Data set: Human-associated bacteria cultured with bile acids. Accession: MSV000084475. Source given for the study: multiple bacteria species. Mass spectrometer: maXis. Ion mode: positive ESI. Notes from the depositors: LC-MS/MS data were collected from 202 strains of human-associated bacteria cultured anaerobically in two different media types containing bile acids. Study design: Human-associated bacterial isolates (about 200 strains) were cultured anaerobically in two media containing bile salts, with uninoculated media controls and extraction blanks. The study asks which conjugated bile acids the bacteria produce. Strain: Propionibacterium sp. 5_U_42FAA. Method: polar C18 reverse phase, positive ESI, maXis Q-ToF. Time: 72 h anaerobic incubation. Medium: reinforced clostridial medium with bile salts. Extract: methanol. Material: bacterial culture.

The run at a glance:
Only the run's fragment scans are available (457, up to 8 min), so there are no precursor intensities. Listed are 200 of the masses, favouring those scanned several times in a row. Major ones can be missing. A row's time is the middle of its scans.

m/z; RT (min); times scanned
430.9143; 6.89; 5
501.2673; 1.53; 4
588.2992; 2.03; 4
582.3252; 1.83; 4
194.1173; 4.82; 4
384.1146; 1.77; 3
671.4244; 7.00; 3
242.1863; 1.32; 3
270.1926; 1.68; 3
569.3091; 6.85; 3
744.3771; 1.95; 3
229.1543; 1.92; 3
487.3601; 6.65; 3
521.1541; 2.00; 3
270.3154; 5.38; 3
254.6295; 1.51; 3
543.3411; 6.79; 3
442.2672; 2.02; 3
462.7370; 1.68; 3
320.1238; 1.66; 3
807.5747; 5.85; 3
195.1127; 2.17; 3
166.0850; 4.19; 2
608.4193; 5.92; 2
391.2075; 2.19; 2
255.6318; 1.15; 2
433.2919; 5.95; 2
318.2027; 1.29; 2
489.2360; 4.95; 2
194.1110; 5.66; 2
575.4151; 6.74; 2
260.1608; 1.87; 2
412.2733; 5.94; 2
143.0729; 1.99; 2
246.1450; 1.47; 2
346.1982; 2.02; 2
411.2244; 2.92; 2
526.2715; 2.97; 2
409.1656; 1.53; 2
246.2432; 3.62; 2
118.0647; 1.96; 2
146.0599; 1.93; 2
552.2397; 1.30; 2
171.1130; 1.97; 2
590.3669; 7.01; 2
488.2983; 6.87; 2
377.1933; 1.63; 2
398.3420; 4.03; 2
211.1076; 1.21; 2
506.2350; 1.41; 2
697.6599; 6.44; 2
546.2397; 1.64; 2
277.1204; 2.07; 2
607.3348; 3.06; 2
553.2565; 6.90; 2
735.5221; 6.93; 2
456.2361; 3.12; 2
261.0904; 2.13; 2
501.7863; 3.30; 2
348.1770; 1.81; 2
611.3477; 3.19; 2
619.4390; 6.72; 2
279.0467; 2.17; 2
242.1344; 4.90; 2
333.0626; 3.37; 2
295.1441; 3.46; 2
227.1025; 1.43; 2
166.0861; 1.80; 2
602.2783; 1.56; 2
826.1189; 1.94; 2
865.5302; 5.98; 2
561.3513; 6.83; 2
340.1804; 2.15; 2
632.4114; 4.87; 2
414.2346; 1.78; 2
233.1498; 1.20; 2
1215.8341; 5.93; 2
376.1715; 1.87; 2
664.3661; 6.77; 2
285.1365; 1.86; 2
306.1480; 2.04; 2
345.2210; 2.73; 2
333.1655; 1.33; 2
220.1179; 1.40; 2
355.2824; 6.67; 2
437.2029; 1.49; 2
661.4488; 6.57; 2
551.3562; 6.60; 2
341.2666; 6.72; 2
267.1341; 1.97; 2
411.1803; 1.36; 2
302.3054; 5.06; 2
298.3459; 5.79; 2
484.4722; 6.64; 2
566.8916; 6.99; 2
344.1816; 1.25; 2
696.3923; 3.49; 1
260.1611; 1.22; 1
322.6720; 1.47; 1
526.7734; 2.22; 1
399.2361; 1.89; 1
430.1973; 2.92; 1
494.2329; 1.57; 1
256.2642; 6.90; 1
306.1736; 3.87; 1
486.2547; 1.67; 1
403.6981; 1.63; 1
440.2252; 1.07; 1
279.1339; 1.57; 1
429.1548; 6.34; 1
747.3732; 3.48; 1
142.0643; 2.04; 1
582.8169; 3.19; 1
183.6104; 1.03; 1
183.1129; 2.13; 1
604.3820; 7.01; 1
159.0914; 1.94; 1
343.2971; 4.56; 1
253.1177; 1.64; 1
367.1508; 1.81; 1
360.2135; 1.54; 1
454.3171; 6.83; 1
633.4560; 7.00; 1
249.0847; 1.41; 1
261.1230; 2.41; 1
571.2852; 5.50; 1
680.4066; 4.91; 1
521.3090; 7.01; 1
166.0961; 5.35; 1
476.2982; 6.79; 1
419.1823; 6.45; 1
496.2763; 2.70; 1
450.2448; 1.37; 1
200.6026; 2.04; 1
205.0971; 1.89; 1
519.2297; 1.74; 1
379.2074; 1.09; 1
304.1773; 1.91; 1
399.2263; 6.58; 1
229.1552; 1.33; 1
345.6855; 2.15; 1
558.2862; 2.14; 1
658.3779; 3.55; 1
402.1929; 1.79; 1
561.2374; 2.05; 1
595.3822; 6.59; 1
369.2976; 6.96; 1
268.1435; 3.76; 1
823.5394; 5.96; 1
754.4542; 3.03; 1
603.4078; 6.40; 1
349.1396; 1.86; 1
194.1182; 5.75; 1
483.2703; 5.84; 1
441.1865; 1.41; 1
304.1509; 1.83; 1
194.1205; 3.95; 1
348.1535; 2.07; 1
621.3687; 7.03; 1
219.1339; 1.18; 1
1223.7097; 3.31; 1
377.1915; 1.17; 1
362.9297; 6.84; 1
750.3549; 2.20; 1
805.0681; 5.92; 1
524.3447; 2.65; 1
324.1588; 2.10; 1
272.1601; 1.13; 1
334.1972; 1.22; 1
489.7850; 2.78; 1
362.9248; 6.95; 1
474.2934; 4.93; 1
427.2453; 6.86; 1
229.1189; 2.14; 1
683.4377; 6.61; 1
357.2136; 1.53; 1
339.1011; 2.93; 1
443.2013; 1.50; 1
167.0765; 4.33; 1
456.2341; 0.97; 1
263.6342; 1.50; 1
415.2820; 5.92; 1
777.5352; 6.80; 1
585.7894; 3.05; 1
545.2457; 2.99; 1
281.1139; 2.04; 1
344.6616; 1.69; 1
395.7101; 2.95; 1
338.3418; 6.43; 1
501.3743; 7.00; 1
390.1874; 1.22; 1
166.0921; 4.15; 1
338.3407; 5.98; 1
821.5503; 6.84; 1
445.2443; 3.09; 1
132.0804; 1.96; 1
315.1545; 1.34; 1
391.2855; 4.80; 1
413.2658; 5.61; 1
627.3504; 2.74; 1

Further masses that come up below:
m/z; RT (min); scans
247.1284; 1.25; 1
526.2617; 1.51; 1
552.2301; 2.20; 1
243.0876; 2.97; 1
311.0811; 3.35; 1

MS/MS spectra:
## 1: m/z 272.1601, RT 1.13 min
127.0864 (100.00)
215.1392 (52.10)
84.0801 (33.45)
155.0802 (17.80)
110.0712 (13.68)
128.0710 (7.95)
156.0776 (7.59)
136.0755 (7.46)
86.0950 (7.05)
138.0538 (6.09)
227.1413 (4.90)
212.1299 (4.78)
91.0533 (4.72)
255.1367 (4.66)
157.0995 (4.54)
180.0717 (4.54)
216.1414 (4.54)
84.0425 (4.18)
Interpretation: Tentatively Gly-Pro-Val, CC(C)C(NC(=O)C1CCCN1C(=O)CN)C(=O)O or a related isomer (C12H21N3O4, [M+H]+). Estimated probability 0.63.
Peaks:
- 84.0801 = C5H10N+
- 91.0533 = C7H7+
- 110.0712 = C5H8N3+
- 127.0864 = C6H11N2O+
- 128.0710 = C6H10NO2+
- 136.0755 = C8H10NO+
- 138.0538 = C7H8NO2+
- 155.0802 = C7H11N2O2+
- 215.1392 = C10H19N2O3+ (loss of C2H3NO)

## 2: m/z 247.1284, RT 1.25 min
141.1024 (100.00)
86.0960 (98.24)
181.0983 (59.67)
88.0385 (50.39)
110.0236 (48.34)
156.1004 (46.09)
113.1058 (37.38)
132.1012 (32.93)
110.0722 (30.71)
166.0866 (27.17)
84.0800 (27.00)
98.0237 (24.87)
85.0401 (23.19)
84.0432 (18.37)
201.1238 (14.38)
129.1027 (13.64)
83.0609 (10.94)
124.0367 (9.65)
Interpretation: [M+H]+ of C10H18N2O5; probably aspartylleucine, CC(C)CC(NC(=O)C(N)CC(=O)O)C(=O)O or a near isomer. Estimated probability 0.79. Class: Carboxylic acids and derivatives.
Peaks:
- 83.0609 = C4H7N2+
- 84.0432 = C4H6NO+
- 84.0800 = C5H10N+
- 85.0401 = C3H5N2O+
- 86.0960 = C5H12N+
- 88.0385 = C3H6NO2+
- 98.0237 = C4H4NO2+
- 110.0236 = C5H4NO2+
- 129.1027 = C6H13N2O+
- 132.1012 = C6H14NO2+
- 141.1024 = C7H13N2O+
- 166.0866 = C9H12NO2+
- 201.1238 = C9H17N2O3+ (loss of CH2O2)
Candidates for C10H18N2O5 [M+H]+, with the chance of each:
- aspartylleucine, CC(C)CC(NC(=O)C(N)CC(=O)O)C(=O)O (37%)
- Asp-Ile, CCC(C)C(NC(=O)C(N)CC(=O)O)C(=O)O (4%)
- something else (59%)

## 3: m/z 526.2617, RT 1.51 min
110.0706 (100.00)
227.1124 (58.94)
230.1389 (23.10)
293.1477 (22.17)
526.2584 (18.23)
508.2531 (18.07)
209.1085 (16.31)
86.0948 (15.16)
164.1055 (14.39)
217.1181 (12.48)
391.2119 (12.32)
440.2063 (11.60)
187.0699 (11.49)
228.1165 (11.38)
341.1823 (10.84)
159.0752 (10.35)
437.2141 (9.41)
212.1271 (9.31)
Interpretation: Tentatively CC(C)CC(NC(=O)CNC(=O)C(N)CCC(=O)O)C(=O)NC(Cc1cnc[nH]1)C(=O)NC(C)C(=O)O or a related isomer (C22H35N7O8, [M+H]+). Estimated probability 0.51.
Peaks:
- 110.0706 = C5H8N3+
- 159.0752 = C6H11N2O3+
- 164.1055 = C8H12N4+•
- 187.0699 = C7H11N2O4+
- 212.1271 = C11H18NO3+
- 293.1477 = C15H21N2O4+
- 391.2119 = C21H25N7O+•
- 437.2141 = C19H29N6O6+ (loss of C3H7NO2)
- 526.2584 = C22H36N7O8+ (precursor)
Candidates for C22H35N7O8 [M+H]+, with the chance of each:
- CC(C)CC(NC(=O)CNC(=O)C(N)CCC(=O)O)C(=O)NC(Cc1cnc[nH]1)C(=O)NC(C)C(=O)O (13%)
- something else (87%)

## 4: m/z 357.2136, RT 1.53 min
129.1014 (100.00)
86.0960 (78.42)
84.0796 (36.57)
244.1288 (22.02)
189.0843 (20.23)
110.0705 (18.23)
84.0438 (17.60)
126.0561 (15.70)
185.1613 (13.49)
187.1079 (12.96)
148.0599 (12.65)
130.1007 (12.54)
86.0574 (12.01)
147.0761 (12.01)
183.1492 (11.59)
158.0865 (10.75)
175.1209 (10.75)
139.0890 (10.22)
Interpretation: Tentatively Ile-Pro-Gln, CCC(C)C(N)C(=O)N1CCCC1C(=O)NC(CCC(N)=O)C(=O)O or a related isomer (C16H28N4O5, [M+H]+). A better scan would help confirm this. Estimated probability 0.52.
Peaks:
- 84.0438 = C4H6NO+
- 84.0796 = C5H10N+
- 86.0960 = C5H12N+
- 110.0705 = C5H8N3+
- 129.1014 = C6H13N2O+
- 147.0761 = C5H11N2O3+
- 148.0599 = C5H10NO4+
- 183.1492 = C10H19N2O+
- 187.1079 = C8H15N2O3+
- 244.1288 = C10H18N3O4+
Candidates for C16H28N4O5 [M+H]+, with the chance of each:
- Ile-Pro-Gln, CCC(C)C(N)C(=O)N1CCCC1C(=O)NC(CCC(N)=O)C(=O)O (35%)
- Leu-Pro-Gln, CC(C)CC(N)C(=O)N1CCCC1C(=O)NC(CCC(N)=O)C(=O)O (18%)
- something else (47%)

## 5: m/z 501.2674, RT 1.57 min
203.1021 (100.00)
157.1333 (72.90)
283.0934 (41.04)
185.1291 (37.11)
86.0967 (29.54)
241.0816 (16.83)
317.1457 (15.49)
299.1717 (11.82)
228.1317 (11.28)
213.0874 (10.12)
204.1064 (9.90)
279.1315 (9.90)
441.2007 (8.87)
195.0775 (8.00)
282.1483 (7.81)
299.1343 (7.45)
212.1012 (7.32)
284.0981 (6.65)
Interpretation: C21H37N6O8+; most likely C21H36N6O8 as [M+H]+. No structure assigned. Estimated probability 0.97. Class: Polypeptides.
Peaks:
- 86.0967 = C5H12N+
- 157.1333 = C8H17N2O+
- 203.1021 = C8H15N2O4+
- 228.1317 = C8H16N6O2+•
- 282.1483 = C18H20NO2+
- 299.1343 = C12H19N4O5+
- 317.1457 = C12H21N4O6+
Candidates for C21H36N6O8 [M+H]+, with the chance of each:
- CC(C)CC(NC(=O)C(C)N)C(=O)NC(CC(N)=O)C(=O)N1CCCC1C(=O)NC(CO)C(=O)O (in silico) (7%)
- CCC(C)C(NC(=O)C(C)N)C(=O)NC(CC(N)=O)C(=O)N1CCCC1C(=O)NC(CO)C(=O)O (in silico) (4%)
- something else (89%)

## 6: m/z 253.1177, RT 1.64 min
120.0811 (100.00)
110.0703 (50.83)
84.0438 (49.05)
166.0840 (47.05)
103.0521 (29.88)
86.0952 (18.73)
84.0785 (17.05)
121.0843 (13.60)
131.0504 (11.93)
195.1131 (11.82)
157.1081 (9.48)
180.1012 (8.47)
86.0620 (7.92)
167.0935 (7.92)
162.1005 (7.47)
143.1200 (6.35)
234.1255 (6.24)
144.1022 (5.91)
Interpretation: Tentatively Ser-phe, NC(CO)C(=O)NC(Cc1ccccc1)C(=O)O or a related isomer (C12H16N2O4, [M+H]+). Estimated probability 0.58.
Peaks:
- 84.0438 = C4H6NO+
- 86.0952 = C5H12N+
- 120.0811 = C8H10N+
- 144.1022 = C7H14NO2+
- 180.1012 = C10H14NO2+ (loss of C2H3NO2)
- 195.1131 = C10H15N2O2+ (loss of C2H2O2)

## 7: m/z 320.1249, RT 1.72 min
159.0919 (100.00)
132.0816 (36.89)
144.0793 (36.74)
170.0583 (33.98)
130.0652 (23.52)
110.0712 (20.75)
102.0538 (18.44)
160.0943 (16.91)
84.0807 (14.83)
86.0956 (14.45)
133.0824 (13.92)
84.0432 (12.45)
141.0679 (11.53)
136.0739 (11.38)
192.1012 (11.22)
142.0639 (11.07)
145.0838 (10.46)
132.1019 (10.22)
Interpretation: [M+H]+ of C15H17N3O5; probably Tryptophyl-Aspartate, NC(Cc1c[nH]c2ccccc12)C(=O)NC(CC(=O)O)C(=O)O or a near isomer. Estimated probability 0.72.
Peaks:
- 84.0432 = C4H6NO+
- 84.0807 = C5H10N+
- 86.0956 = C5H12N+
- 102.0538 = C4H8NO2+
- 110.0712 = C5H8N3+
- 130.0652 = C9H8N+
- 142.0639 = C10H8N+
- 159.0919 = C10H11N2+
- 192.1012 = C11H14NO2+

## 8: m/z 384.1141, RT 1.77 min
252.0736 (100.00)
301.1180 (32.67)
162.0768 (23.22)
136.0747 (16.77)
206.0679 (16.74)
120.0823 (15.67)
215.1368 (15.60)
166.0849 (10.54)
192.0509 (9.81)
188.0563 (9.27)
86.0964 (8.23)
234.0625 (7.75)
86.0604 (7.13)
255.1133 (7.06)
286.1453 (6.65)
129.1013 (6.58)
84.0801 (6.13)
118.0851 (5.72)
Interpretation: Likely S-N6-succinyladenosine, O=C(O)CC(Nc1ncnc2c1ncn2C1OC(CO)C(O)C1O)C(=O)O (C14H17N5O8, [M+H]+). Estimated probability 0.79.
Peaks:
- 84.0801 = C5H10N+
- 86.0604 = C4H8NO+
- 86.0964 = C5H12N+
- 118.0851 = C5H12NO2+
- 129.1013 = C6H13N2O+
- 136.0747 = C8H10NO+
- 162.0768 = C7H8N5+
- 166.0849 = C9H12NO2+
- 188.0563 = C8H6N5O+
- 192.0509 = C7H6N5O2+
- 234.0625 = C9H8N5O3+
- 252.0736 = C11H12N2O5+•
Candidates for C14H17N5O8 [M+H]+, with the chance of each:
- S-N6-succinyladenosine, O=C(O)CC(Nc1ncnc2c1ncn2C1OC(CO)C(O)C1O)C(=O)O (79%)
- something else (21%)

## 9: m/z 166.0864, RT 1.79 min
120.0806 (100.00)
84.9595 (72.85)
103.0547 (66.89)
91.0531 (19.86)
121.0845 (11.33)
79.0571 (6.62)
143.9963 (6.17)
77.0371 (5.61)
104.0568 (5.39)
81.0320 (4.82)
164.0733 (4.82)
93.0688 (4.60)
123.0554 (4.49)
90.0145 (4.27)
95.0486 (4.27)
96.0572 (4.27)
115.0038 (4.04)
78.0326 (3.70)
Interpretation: Likely Phenylalanine, NC(Cc1ccccc1)C(=O)O (C9H11NO2, [M+H]+). Estimated probability 0.88.
Peaks:
- 91.0531 = C7H7+ benzyl/tropylium
- 93.0688 = C7H9+ from *Cc1ccccc1
- 95.0486 = C6H7O+ (loss of C3H5NO)
- 103.0547 = C8H7+ (loss of CH5NO2)
- 120.0806 = C8H10N+ phenylalanine immonium
Candidates for C9H11NO2 [M+H]+, with the chance of each:
- Phenylalanine, NC(Cc1ccccc1)C(=O)O (88%)
- something else (12%)

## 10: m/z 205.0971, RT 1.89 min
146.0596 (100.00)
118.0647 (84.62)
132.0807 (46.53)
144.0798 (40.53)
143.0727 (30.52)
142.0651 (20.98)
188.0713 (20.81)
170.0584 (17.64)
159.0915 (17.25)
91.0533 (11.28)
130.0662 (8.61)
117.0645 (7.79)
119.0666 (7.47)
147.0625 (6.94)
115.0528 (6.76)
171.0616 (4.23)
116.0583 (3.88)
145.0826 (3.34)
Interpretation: Level 2: Tryptophan | C11H12N2O2 | [M+H]+ | O=C(O)C(N)Cc1c[nH]c2ccccc12.
Peaks:
- 91.0533 = C7H7+
- 118.0647 = C8H8N+ from *c1c[nH]c2ccccc12
- 132.0807 = C9H10N+ from *Cc1c[nH]c2ccccc12
- 142.0651 = C10H8N+ (loss of CH5NO2)
- 143.0727 = C10H9N+•
- 144.0798 = C10H10N+ (loss of CH3NO2)
- 146.0596 = C9H8NO+ (loss of C2H5NO)
- 159.0915 = C10H11N2+ tryptophan immonium

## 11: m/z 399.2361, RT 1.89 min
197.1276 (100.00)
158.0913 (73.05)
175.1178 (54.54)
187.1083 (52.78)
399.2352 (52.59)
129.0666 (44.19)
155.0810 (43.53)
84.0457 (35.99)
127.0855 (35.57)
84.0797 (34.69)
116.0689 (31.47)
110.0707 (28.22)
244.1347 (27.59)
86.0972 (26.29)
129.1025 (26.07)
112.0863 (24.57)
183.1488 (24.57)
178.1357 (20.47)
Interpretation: Tentatively Pyroglutamylisoleucylarginine, CCC(C)C(NC(=O)C1CCC(=O)N1)C(=O)NC(CCCN=C(N)N)C(=O)O or a related isomer (C17H30N6O5, [M+H]+). Estimated probability 0.56.
Peaks:
- 84.0797 = C5H10N+
- 86.0972 = C5H12N+
- 110.0707 = C5H8N3+
- 112.0863 = C5H10N3+
- 127.0855 = C6H11N2O+
- 129.1025 = C6H13N2O+
- 155.0810 = C7H11N2O2+
- 158.0913 = C6H12N3O2+
- 175.1178 = C6H15N4O2+
- 178.1357 = C12H18O+•
- 183.1488 = C10H19N2O+
- 197.1276 = C10H17N2O2+
- 399.2352 = C17H31N6O5+ (precursor)
Candidates for C17H30N6O5 [M+H]+, with the chance of each:
- Pyroglutamylisoleucylarginine, CCC(C)C(NC(=O)C1CCC(=O)N1)C(=O)NC(CCCN=C(N)N)C(=O)O (15%)
- CC(C)CC(NC(=O)C1CCC(=O)N1)C(=O)NC(CCCN=C(N)N)C(=O)O (6%)
- something else (79%)

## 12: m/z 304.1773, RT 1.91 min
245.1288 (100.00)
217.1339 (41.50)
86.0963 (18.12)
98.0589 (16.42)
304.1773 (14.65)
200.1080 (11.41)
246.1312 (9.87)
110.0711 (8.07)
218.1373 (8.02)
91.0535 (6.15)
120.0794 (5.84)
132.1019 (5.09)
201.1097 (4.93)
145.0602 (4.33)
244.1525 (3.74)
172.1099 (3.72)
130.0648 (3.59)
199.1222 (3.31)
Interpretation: [M+H]+ of C15H21N5O2; probably N=C(N)NCCCC1NC(=O)C(Cc2ccccc2)NC1=O or a near isomer. Estimated probability 0.73. Class: Carboxylic acids and derivatives.
Peaks:
- 86.0963 = C5H12N+
- 91.0535 = C7H7+
- 98.0589 = C5H8NO+
- 110.0711 = C5H8N3+
- 132.1019 = C6H14NO2+
- 217.1339 = C13H17N2O+ (loss of C2H5N3O)
- 245.1288 = C14H17N2O2+ (loss of CH5N3)
- 304.1773 = C15H22N5O2+ (precursor)

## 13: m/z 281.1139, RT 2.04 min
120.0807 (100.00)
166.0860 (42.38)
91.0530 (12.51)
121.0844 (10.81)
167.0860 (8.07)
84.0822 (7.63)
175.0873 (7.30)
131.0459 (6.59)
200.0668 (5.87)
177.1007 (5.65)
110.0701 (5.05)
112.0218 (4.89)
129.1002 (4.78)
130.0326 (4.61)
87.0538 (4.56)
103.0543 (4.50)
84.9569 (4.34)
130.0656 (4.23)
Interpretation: Tentatively Asp-Phe, NC(CC(=O)O)C(=O)NC(Cc1ccccc1)C(=O)O or a related isomer (C13H16N2O5, [M+H]+). A better scan would help confirm this. Estimated probability 0.52.
Peaks:
- 91.0530 = C7H7+
- 103.0543 = C8H7+
- 120.0807 = C8H10N+
- 130.0656 = C9H8N+
- 166.0860 = C9H12NO2+
- 177.1007 = C10H13N2O+

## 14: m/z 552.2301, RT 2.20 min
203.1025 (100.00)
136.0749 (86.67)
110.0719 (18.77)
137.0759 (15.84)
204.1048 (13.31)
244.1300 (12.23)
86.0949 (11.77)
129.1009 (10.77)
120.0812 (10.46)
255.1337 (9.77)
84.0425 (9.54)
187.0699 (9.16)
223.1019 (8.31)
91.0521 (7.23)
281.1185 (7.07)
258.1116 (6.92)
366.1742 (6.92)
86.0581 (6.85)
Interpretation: Tentatively CC(NC(=O)C(N)CC(=O)O)C(=O)NC(Cc1ccc(O)cc1)C(=O)N1CCCC1C(=O)NC(CO)C(=O)O or a related isomer (C24H33N5O10, [M+H]+). Estimated probability 0.50.
Peaks:
- 120.0812 = C8H10N+
- 136.0749 = C8H10NO+
- 187.0699 = C7H11N2O4+
- 203.1025 = C8H15N2O4+
- 223.1019 = C6H15N4O5+
- 255.1337 = C12H19N2O4+
- 258.1116 = C15H16NO3+
Candidates for C24H33N5O10 [M+H]+, with the chance of each:
- CC(NC(=O)C(N)CC(=O)O)C(=O)NC(Cc1ccc(O)cc1)C(=O)N1CCCC1C(=O)NC(CO)C(=O)O (7%)
- NCC(=O)NC(CCC(=O)O)C(=O)NC(Cc1ccc(O)cc1)C(=O)N1CCCC1C(=O)NC(CO)C(=O)O (in silico) (3%)
- something else (90%)

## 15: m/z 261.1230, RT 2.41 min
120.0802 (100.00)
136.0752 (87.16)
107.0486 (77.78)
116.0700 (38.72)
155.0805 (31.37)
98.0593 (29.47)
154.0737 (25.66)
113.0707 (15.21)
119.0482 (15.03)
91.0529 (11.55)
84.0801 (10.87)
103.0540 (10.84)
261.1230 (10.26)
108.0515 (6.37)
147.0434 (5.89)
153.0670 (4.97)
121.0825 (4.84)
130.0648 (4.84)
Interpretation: [M+H]+ of C14H16N2O3; probably cyclo(tyrosyl-prolyl), O=C1NC(Cc2ccc(O)cc2)C(=O)N2CCCC12 or a near isomer. Estimated probability 0.87.
Peaks:
- 84.0801 = C5H10N+
- 98.0593 = C5H8NO+
- 103.0540 = C8H7+
- 107.0486 = C7H7O+
- 113.0707 = C5H9N2O+
- 116.0700 = C5H10NO2+
- 119.0482 = C8H7O+
- 120.0802 = C8H10N+
- 130.0648 = C9H8N+
- 136.0752 = C8H10NO+
- 147.0434 = C9H7O2+
- 154.0737 = C7H10N2O2+•
- 155.0805 = C7H11N2O2+
- 261.1230 = C14H17N2O3+ (precursor)

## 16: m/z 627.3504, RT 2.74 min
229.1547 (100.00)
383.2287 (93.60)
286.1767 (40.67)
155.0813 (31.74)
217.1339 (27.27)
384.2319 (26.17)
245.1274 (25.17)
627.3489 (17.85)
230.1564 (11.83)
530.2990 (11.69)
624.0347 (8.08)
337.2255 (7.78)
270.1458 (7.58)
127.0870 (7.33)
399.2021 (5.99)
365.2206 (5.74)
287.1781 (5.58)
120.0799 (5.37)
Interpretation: [M+H]+ of C32H46N6O7; probably Isoleucine, L-prolyl-phenylalanyl-prolylglycyl-prolyl-, CCC(C)C(NC(=O)C1CCCN1C(=O)CNC(=O)C1CCCN1C(=O)C(Cc1ccccc1)NC(=O)C1CCCN1)C(=O)O or a near isomer. Estimated probability 0.71.
Peaks:
- 120.0799 = C8H10N+
- 127.0870 = C6H11N2O+
- 155.0813 = C7H11N2O2+
- 217.1339 = C13H17N2O+
- 229.1547 = C11H21N2O3+
- 245.1274 = C14H17N2O2+
- 337.2255 = C22H29N2O+
- 365.2206 = C23H29N2O2+
- 383.2287 = C18H31N4O5+
- 399.2021 = C21H27N4O4+
- 627.3489 = C32H47N6O7+ (precursor)

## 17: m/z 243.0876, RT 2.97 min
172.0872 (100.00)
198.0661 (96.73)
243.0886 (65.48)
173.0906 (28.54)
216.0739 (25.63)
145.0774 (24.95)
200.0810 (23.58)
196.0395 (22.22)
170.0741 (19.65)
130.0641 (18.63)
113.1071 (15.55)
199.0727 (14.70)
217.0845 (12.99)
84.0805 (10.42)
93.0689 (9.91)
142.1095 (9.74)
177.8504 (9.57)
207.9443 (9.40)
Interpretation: [M+H]+ of C12H10N4O2. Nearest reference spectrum lumichrome, Cc1cc2nc3[nH]c(=O)[nH]c(=O)c3nc2cc1C; the fit is partial, so an isomer is as likely.
Peaks:
- 130.0641 = C9H8N+
- 172.0872 = C10H10N3+ (loss of C2HNO2)
- 198.0661 = C11H8N3O+ (loss of CH3NO)
- 199.0727 = C11H9N3O+•
- 200.0810 = C11H10N3O+ (loss of HNCO)
- 217.0845 = C11H11N3O2+•
- 243.0886 = C12H11N4O2+ (precursor)

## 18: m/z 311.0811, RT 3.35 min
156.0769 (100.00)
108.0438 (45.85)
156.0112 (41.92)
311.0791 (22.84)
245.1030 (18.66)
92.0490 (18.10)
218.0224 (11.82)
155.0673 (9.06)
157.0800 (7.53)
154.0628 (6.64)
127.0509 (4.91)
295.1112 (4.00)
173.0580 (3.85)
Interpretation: Likely Sulfadimethoxine, COc1cc(NS(=O)(=O)c2ccc(N)cc2)nc(OC)n1 (C12H14N4O4S, [M+H]+). Estimated probability 0.79. Class: Benzene and substituted derivatives.
Peaks:
- 92.0490 = C6H6N+ from *c1ccc(N)cc1
- 108.0438 = C6H6NO+
- 156.0112 = C6H6NO2S+ from *S(=O)(=O)c1ccc(N)cc1
- 156.0769 = C6H10N3O2+ from *Nc1cc(OC)nc(OC)n1
- 218.0224 = C6H8N3O4S+ from *S(=O)(=O)Nc1cc(OC)nc(OC)n1
- 245.1030 = C12H13N4O2+ (loss of H2O2S)
- 311.0791 = C12H15N4O4S+ (precursor)
Candidates for C12H14N4O4S [M+H]+, with the chance of each:
- Sulfadimethoxine, COc1cc(NS(=O)(=O)c2ccc(N)cc2)nc(OC)n1 (79%)
- sulphamoprine, COc1cc(OC)nc(NS(=O)(=O)c2ccc(N)cc2)n1 (9%)
- Sulfadoxine, COc1ncnc(NS(=O)(=O)c2ccc(N)cc2)c1OC (5%)
- something else (7%)

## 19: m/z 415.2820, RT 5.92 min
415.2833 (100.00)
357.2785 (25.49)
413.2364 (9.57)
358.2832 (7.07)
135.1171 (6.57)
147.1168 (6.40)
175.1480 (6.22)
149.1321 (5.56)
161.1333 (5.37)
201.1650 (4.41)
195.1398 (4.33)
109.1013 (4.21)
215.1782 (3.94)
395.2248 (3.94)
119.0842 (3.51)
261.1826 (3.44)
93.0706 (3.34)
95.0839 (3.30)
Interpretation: ChenoDeoxyCholic acid, CC(CCC(=O)O)C1CCC2C3C(O)CC4CC(O)CCC4(C)C3CCC12C or a close isomer (C24H40O4, [M+Na]+). Estimated probability 0.94. Class: Steroids and steroid derivatives.
Peaks:
- 93.0706 = C7H9+
- 109.1013 = C8H13+
- 119.0842 = C9H11+
- 135.1171 = C10H15+
- 147.1168 = C11H15+
- 149.1321 = C11H17+
- 175.1480 = C13H19+
- 215.1782 = C16H23+
- 357.2785 = C24H37O2+
- 415.2833 = C24H40NaO4+ (precursor)

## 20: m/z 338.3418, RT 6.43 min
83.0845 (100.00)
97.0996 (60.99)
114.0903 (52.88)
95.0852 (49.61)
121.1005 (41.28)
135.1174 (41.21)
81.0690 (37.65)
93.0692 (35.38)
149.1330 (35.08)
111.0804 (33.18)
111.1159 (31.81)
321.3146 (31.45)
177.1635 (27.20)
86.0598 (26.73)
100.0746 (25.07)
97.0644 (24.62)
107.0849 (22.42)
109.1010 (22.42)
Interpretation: A weak lead: FA 22:1 amide, C22H43NO, [M+H]+. Estimated probability 0.54.
Peaks:
- 81.0690 = C6H9+
- 83.0845 = C6H11+
- 86.0598 = C4H8NO+
- 93.0692 = C7H9+
- 95.0852 = C7H11+
- 97.0644 = C6H9O+
- 100.0746 = C5H10NO+
- 107.0849 = C8H11+
- 109.1010 = C8H13+
- 111.0804 = C7H11O+
- 111.1159 = C8H15+
- 114.0903 = C6H12NO+
- 121.1005 = C9H13+
- 135.1174 = C10H15+
- 149.1330 = C11H17+
- 177.1635 = C13H21+
- 321.3146 = C22H41O+ (loss of NH3)

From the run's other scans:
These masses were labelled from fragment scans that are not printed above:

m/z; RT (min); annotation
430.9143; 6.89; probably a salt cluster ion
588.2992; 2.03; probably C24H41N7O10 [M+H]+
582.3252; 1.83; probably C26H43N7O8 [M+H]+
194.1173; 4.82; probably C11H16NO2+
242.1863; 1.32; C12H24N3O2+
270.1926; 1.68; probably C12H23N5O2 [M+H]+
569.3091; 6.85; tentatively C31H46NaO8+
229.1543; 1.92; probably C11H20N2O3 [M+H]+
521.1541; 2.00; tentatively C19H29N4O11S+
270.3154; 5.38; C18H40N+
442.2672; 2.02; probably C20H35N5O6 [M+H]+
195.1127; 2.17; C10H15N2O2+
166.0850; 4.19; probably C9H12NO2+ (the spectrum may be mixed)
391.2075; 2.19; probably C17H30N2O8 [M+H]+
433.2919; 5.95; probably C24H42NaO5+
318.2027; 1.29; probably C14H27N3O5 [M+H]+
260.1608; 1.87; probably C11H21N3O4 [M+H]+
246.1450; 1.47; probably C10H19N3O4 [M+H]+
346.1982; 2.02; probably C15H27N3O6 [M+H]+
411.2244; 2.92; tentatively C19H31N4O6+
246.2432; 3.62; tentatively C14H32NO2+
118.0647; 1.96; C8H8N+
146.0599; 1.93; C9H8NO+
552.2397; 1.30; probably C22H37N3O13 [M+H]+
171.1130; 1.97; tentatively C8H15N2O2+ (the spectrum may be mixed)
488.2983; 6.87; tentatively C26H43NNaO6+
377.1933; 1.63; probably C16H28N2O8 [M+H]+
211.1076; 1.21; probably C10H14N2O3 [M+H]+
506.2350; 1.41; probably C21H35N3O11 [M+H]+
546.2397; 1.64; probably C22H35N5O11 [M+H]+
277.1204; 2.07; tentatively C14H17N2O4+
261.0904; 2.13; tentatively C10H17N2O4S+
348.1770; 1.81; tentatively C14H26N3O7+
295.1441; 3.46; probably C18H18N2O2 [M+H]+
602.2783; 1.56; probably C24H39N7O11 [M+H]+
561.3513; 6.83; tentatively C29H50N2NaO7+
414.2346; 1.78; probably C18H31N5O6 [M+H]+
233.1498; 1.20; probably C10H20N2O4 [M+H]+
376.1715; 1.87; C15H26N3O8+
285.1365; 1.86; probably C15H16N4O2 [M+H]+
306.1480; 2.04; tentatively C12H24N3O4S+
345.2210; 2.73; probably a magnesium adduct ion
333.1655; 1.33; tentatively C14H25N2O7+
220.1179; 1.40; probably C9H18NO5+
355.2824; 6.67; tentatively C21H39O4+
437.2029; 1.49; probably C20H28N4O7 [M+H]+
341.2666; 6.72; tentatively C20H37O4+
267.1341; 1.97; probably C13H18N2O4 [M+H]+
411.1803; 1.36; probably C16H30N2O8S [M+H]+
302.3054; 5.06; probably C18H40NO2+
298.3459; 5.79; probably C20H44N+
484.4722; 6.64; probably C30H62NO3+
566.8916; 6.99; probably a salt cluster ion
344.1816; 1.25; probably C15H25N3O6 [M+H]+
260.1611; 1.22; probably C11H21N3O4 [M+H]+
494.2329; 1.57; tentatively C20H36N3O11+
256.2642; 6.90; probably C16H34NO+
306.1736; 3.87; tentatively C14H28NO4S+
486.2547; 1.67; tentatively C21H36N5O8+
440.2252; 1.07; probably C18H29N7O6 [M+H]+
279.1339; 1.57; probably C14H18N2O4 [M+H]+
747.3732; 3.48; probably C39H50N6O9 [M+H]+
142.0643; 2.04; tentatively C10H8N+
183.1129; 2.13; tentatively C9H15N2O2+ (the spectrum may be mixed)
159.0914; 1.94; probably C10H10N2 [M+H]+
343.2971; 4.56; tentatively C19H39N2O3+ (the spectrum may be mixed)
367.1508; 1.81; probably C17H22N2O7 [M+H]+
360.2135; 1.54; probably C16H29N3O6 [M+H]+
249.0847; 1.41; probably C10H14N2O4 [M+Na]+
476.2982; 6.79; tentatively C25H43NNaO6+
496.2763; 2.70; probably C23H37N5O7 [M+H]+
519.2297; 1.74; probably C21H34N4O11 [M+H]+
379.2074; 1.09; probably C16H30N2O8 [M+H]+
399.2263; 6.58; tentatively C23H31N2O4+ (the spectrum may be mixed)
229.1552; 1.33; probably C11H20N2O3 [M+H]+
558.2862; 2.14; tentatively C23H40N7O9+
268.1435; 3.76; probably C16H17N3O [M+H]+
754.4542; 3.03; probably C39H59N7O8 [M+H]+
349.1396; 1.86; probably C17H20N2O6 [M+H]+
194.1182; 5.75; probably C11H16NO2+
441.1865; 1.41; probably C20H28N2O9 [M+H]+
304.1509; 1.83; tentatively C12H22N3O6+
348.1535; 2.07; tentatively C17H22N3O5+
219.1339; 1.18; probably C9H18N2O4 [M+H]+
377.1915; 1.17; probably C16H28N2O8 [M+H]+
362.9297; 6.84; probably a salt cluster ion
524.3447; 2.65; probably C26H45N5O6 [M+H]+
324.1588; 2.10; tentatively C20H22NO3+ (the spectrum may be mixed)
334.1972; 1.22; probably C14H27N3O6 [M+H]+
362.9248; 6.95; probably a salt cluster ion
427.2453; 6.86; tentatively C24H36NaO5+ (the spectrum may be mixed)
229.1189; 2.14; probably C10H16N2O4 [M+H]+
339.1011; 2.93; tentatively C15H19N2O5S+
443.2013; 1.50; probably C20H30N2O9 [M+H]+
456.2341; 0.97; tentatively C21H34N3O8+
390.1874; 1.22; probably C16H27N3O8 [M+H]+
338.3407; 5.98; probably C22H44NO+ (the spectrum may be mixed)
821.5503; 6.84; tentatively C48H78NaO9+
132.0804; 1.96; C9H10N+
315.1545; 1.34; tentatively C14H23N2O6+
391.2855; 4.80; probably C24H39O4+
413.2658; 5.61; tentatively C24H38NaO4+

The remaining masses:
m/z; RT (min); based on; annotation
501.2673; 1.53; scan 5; probably C21H36N6O8 [M+H]+
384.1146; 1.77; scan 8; likely S-N6-succinyladenosine, C14H17N5O8 [M+H]+
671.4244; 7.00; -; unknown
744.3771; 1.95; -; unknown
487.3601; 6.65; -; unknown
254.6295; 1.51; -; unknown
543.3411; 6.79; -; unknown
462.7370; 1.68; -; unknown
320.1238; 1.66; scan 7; likely Tryptophyl-Aspartate or an isomer, C15H17N3O5 [M+H]+
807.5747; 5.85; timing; probably [2M+Na]+ of the molecule that gives 415.2820 (ChenoDeoxyCholic acid or an isomer)
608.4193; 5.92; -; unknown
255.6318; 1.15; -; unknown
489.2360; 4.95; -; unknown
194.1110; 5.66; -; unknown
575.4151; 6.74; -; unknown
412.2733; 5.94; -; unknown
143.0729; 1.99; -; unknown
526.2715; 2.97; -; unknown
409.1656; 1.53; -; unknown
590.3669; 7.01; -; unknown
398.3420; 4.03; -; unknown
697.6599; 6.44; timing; probably [2M+Na]+ of the molecule that gives 338.3418 (tentatively FA 22:1 amide), usually a lab contaminant
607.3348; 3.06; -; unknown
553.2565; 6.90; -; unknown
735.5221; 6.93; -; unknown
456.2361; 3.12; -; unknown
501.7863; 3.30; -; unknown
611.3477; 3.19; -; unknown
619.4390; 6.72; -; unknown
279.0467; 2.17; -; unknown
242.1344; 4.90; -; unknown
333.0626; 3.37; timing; probably [M+Na]+ of the molecule that gives 311.0811 (likely Sulfadimethoxine), often an added standard
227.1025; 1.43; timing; probably [M+H]+ of the molecule that gives 249.0847 (C10H14N2O4)
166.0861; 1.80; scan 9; likely Phenylalanine, C9H11NO2 [M+H]+
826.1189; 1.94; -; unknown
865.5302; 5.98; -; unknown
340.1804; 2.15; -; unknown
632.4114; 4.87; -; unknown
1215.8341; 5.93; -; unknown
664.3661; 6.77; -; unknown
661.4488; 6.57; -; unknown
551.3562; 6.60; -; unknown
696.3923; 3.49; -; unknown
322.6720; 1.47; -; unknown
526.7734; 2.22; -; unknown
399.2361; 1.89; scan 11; tentatively Pyroglutamylisoleucylarginine or an isomer, C17H30N6O5 [M+H]+
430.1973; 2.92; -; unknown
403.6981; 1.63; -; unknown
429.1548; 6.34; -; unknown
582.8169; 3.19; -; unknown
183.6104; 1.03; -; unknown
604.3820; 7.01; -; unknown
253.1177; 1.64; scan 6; tentatively Ser-phe or an isomer, C12H16N2O4 [M+H]+
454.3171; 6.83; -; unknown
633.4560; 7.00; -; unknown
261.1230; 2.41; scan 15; likely cyclo(tyrosyl-prolyl) or an isomer, C14H16N2O3 [M+H]+
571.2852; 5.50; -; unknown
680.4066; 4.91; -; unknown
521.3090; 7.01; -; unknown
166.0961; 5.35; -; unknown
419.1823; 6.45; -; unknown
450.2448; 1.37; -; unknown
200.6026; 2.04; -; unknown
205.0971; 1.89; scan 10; putatively Tryptophan, C11H12N2O2 [M+H]+
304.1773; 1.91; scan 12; likely N=C(N)NCCCC1NC(=O)C(Cc2ccccc2)NC1=O or an isomer, C15H21N5O2 [M+H]+
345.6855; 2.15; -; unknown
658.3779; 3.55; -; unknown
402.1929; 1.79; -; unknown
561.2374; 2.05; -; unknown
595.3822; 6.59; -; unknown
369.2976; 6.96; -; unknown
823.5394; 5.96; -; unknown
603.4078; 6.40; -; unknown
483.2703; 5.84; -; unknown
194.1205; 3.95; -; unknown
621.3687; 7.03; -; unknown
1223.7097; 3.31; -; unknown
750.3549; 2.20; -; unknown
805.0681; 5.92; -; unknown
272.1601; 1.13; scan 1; tentatively Gly-Pro-Val or an isomer, C12H21N3O4 [M+H]+
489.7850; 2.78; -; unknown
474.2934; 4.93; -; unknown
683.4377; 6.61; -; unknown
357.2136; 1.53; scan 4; tentatively Ile-Pro-Gln or an isomer, C16H28N4O5 [M+H]+
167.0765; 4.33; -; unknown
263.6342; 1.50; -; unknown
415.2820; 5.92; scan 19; ChenoDeoxyCholic acid or an isomer, C24H40O4 [M+Na]+
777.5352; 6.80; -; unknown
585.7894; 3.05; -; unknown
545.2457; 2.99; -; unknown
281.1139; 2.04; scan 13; tentatively Asp-Phe or an isomer, C13H16N2O5 [M+H]+
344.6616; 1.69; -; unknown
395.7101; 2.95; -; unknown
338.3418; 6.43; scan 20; tentatively FA 22:1 amide, C22H43NO [M+H]+, usually a lab contaminant
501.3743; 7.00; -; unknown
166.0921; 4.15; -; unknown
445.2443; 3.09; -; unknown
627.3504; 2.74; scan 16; likely Isoleucine, L-prolyl-phenylalanyl-prolylglycyl-prolyl- or an isomer, C32H46N6O7 [M+H]+
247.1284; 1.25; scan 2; likely aspartylleucine or an isomer, C10H18N2O5 [M+H]+
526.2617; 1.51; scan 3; tentatively CC(C)CC(NC(=O)CNC(=O)C(N)CCC(=O)O)C(=O)NC(Cc1cnc[nH]1)C(=O)NC(C)C(=O)O or an isomer, C22H35N7O8 [M+H]+
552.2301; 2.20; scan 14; tentatively CC(NC(=O)C(N)CC(=O)O)C(=O)NC(Cc1ccc(O)cc1)C(=O)N1CCCC1C(=O)NC(CO)C(=O)O or an isomer, C24H33N5O10 [M+H]+
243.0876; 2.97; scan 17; tentatively lumichrome or an isomer, C12H10N4O2 [M+H]+
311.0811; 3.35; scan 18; likely Sulfadimethoxine, C12H14N4O4S [M+H]+, often an added standard

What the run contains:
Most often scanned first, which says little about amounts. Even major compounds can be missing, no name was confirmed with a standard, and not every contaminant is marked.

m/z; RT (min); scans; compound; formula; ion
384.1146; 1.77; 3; likely S-N6-succinyladenosine; C14H17N5O8; [M+H]+
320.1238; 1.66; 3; likely Tryptophyl-Aspartate or an isomer; C15H17N3O5; [M+H]+
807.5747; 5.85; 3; ChenoDeoxyCholic acid or an isomer; C24H40O4; probably [2M+Na]+
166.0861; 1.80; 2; likely Phenylalanine; C9H11NO2; [M+H]+
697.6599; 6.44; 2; tentatively FA 22:1 amide, usually a lab contaminant; C22H43NO; probably [2M+Na]+
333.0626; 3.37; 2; likely Sulfadimethoxine, often an added standard; C12H14N4O4S; probably [M+Na]+
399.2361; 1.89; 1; tentatively Pyroglutamylisoleucylarginine or an isomer; C17H30N6O5; [M+H]+
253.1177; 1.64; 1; tentatively Ser-phe or an isomer; C12H16N2O4; [M+H]+
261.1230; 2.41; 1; likely cyclo(tyrosyl-prolyl) or an isomer; C14H16N2O3; [M+H]+
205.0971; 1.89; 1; putatively Tryptophan; C11H12N2O2; [M+H]+
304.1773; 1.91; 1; likely N=C(N)NCCCC1NC(=O)C(Cc2ccccc2)NC1=O or an isomer; C15H21N5O2; [M+H]+
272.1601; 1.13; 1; tentatively Gly-Pro-Val or an isomer; C12H21N3O4; [M+H]+
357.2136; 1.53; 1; tentatively Ile-Pro-Gln or an isomer; C16H28N4O5; [M+H]+
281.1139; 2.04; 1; tentatively Asp-Phe or an isomer; C13H16N2O5; [M+H]+
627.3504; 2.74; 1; likely Isoleucine, L-prolyl-phenylalanyl-prolylglycyl-prolyl- or an isomer; C32H46N6O7; [M+H]+
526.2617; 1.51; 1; tentatively CC(C)CC(NC(=O)CNC(=O)C(N)CCC(=O)O)C(=O)NC(Cc1cnc[nH]1)C(=O)NC(C)C(=O)O or an isomer; C22H35N7O8; [M+H]+
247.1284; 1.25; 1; likely aspartylleucine or an isomer; C10H18N2O5; [M+H]+
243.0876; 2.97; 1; tentatively lumichrome or an isomer; C12H10N4O2; [M+H]+
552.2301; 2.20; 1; tentatively CC(NC(=O)C(N)CC(=O)O)C(=O)NC(Cc1ccc(O)cc1)C(=O)N1CCCC1C(=O)NC(CO)C(=O)O or an isomer; C24H33N5O10; [M+H]+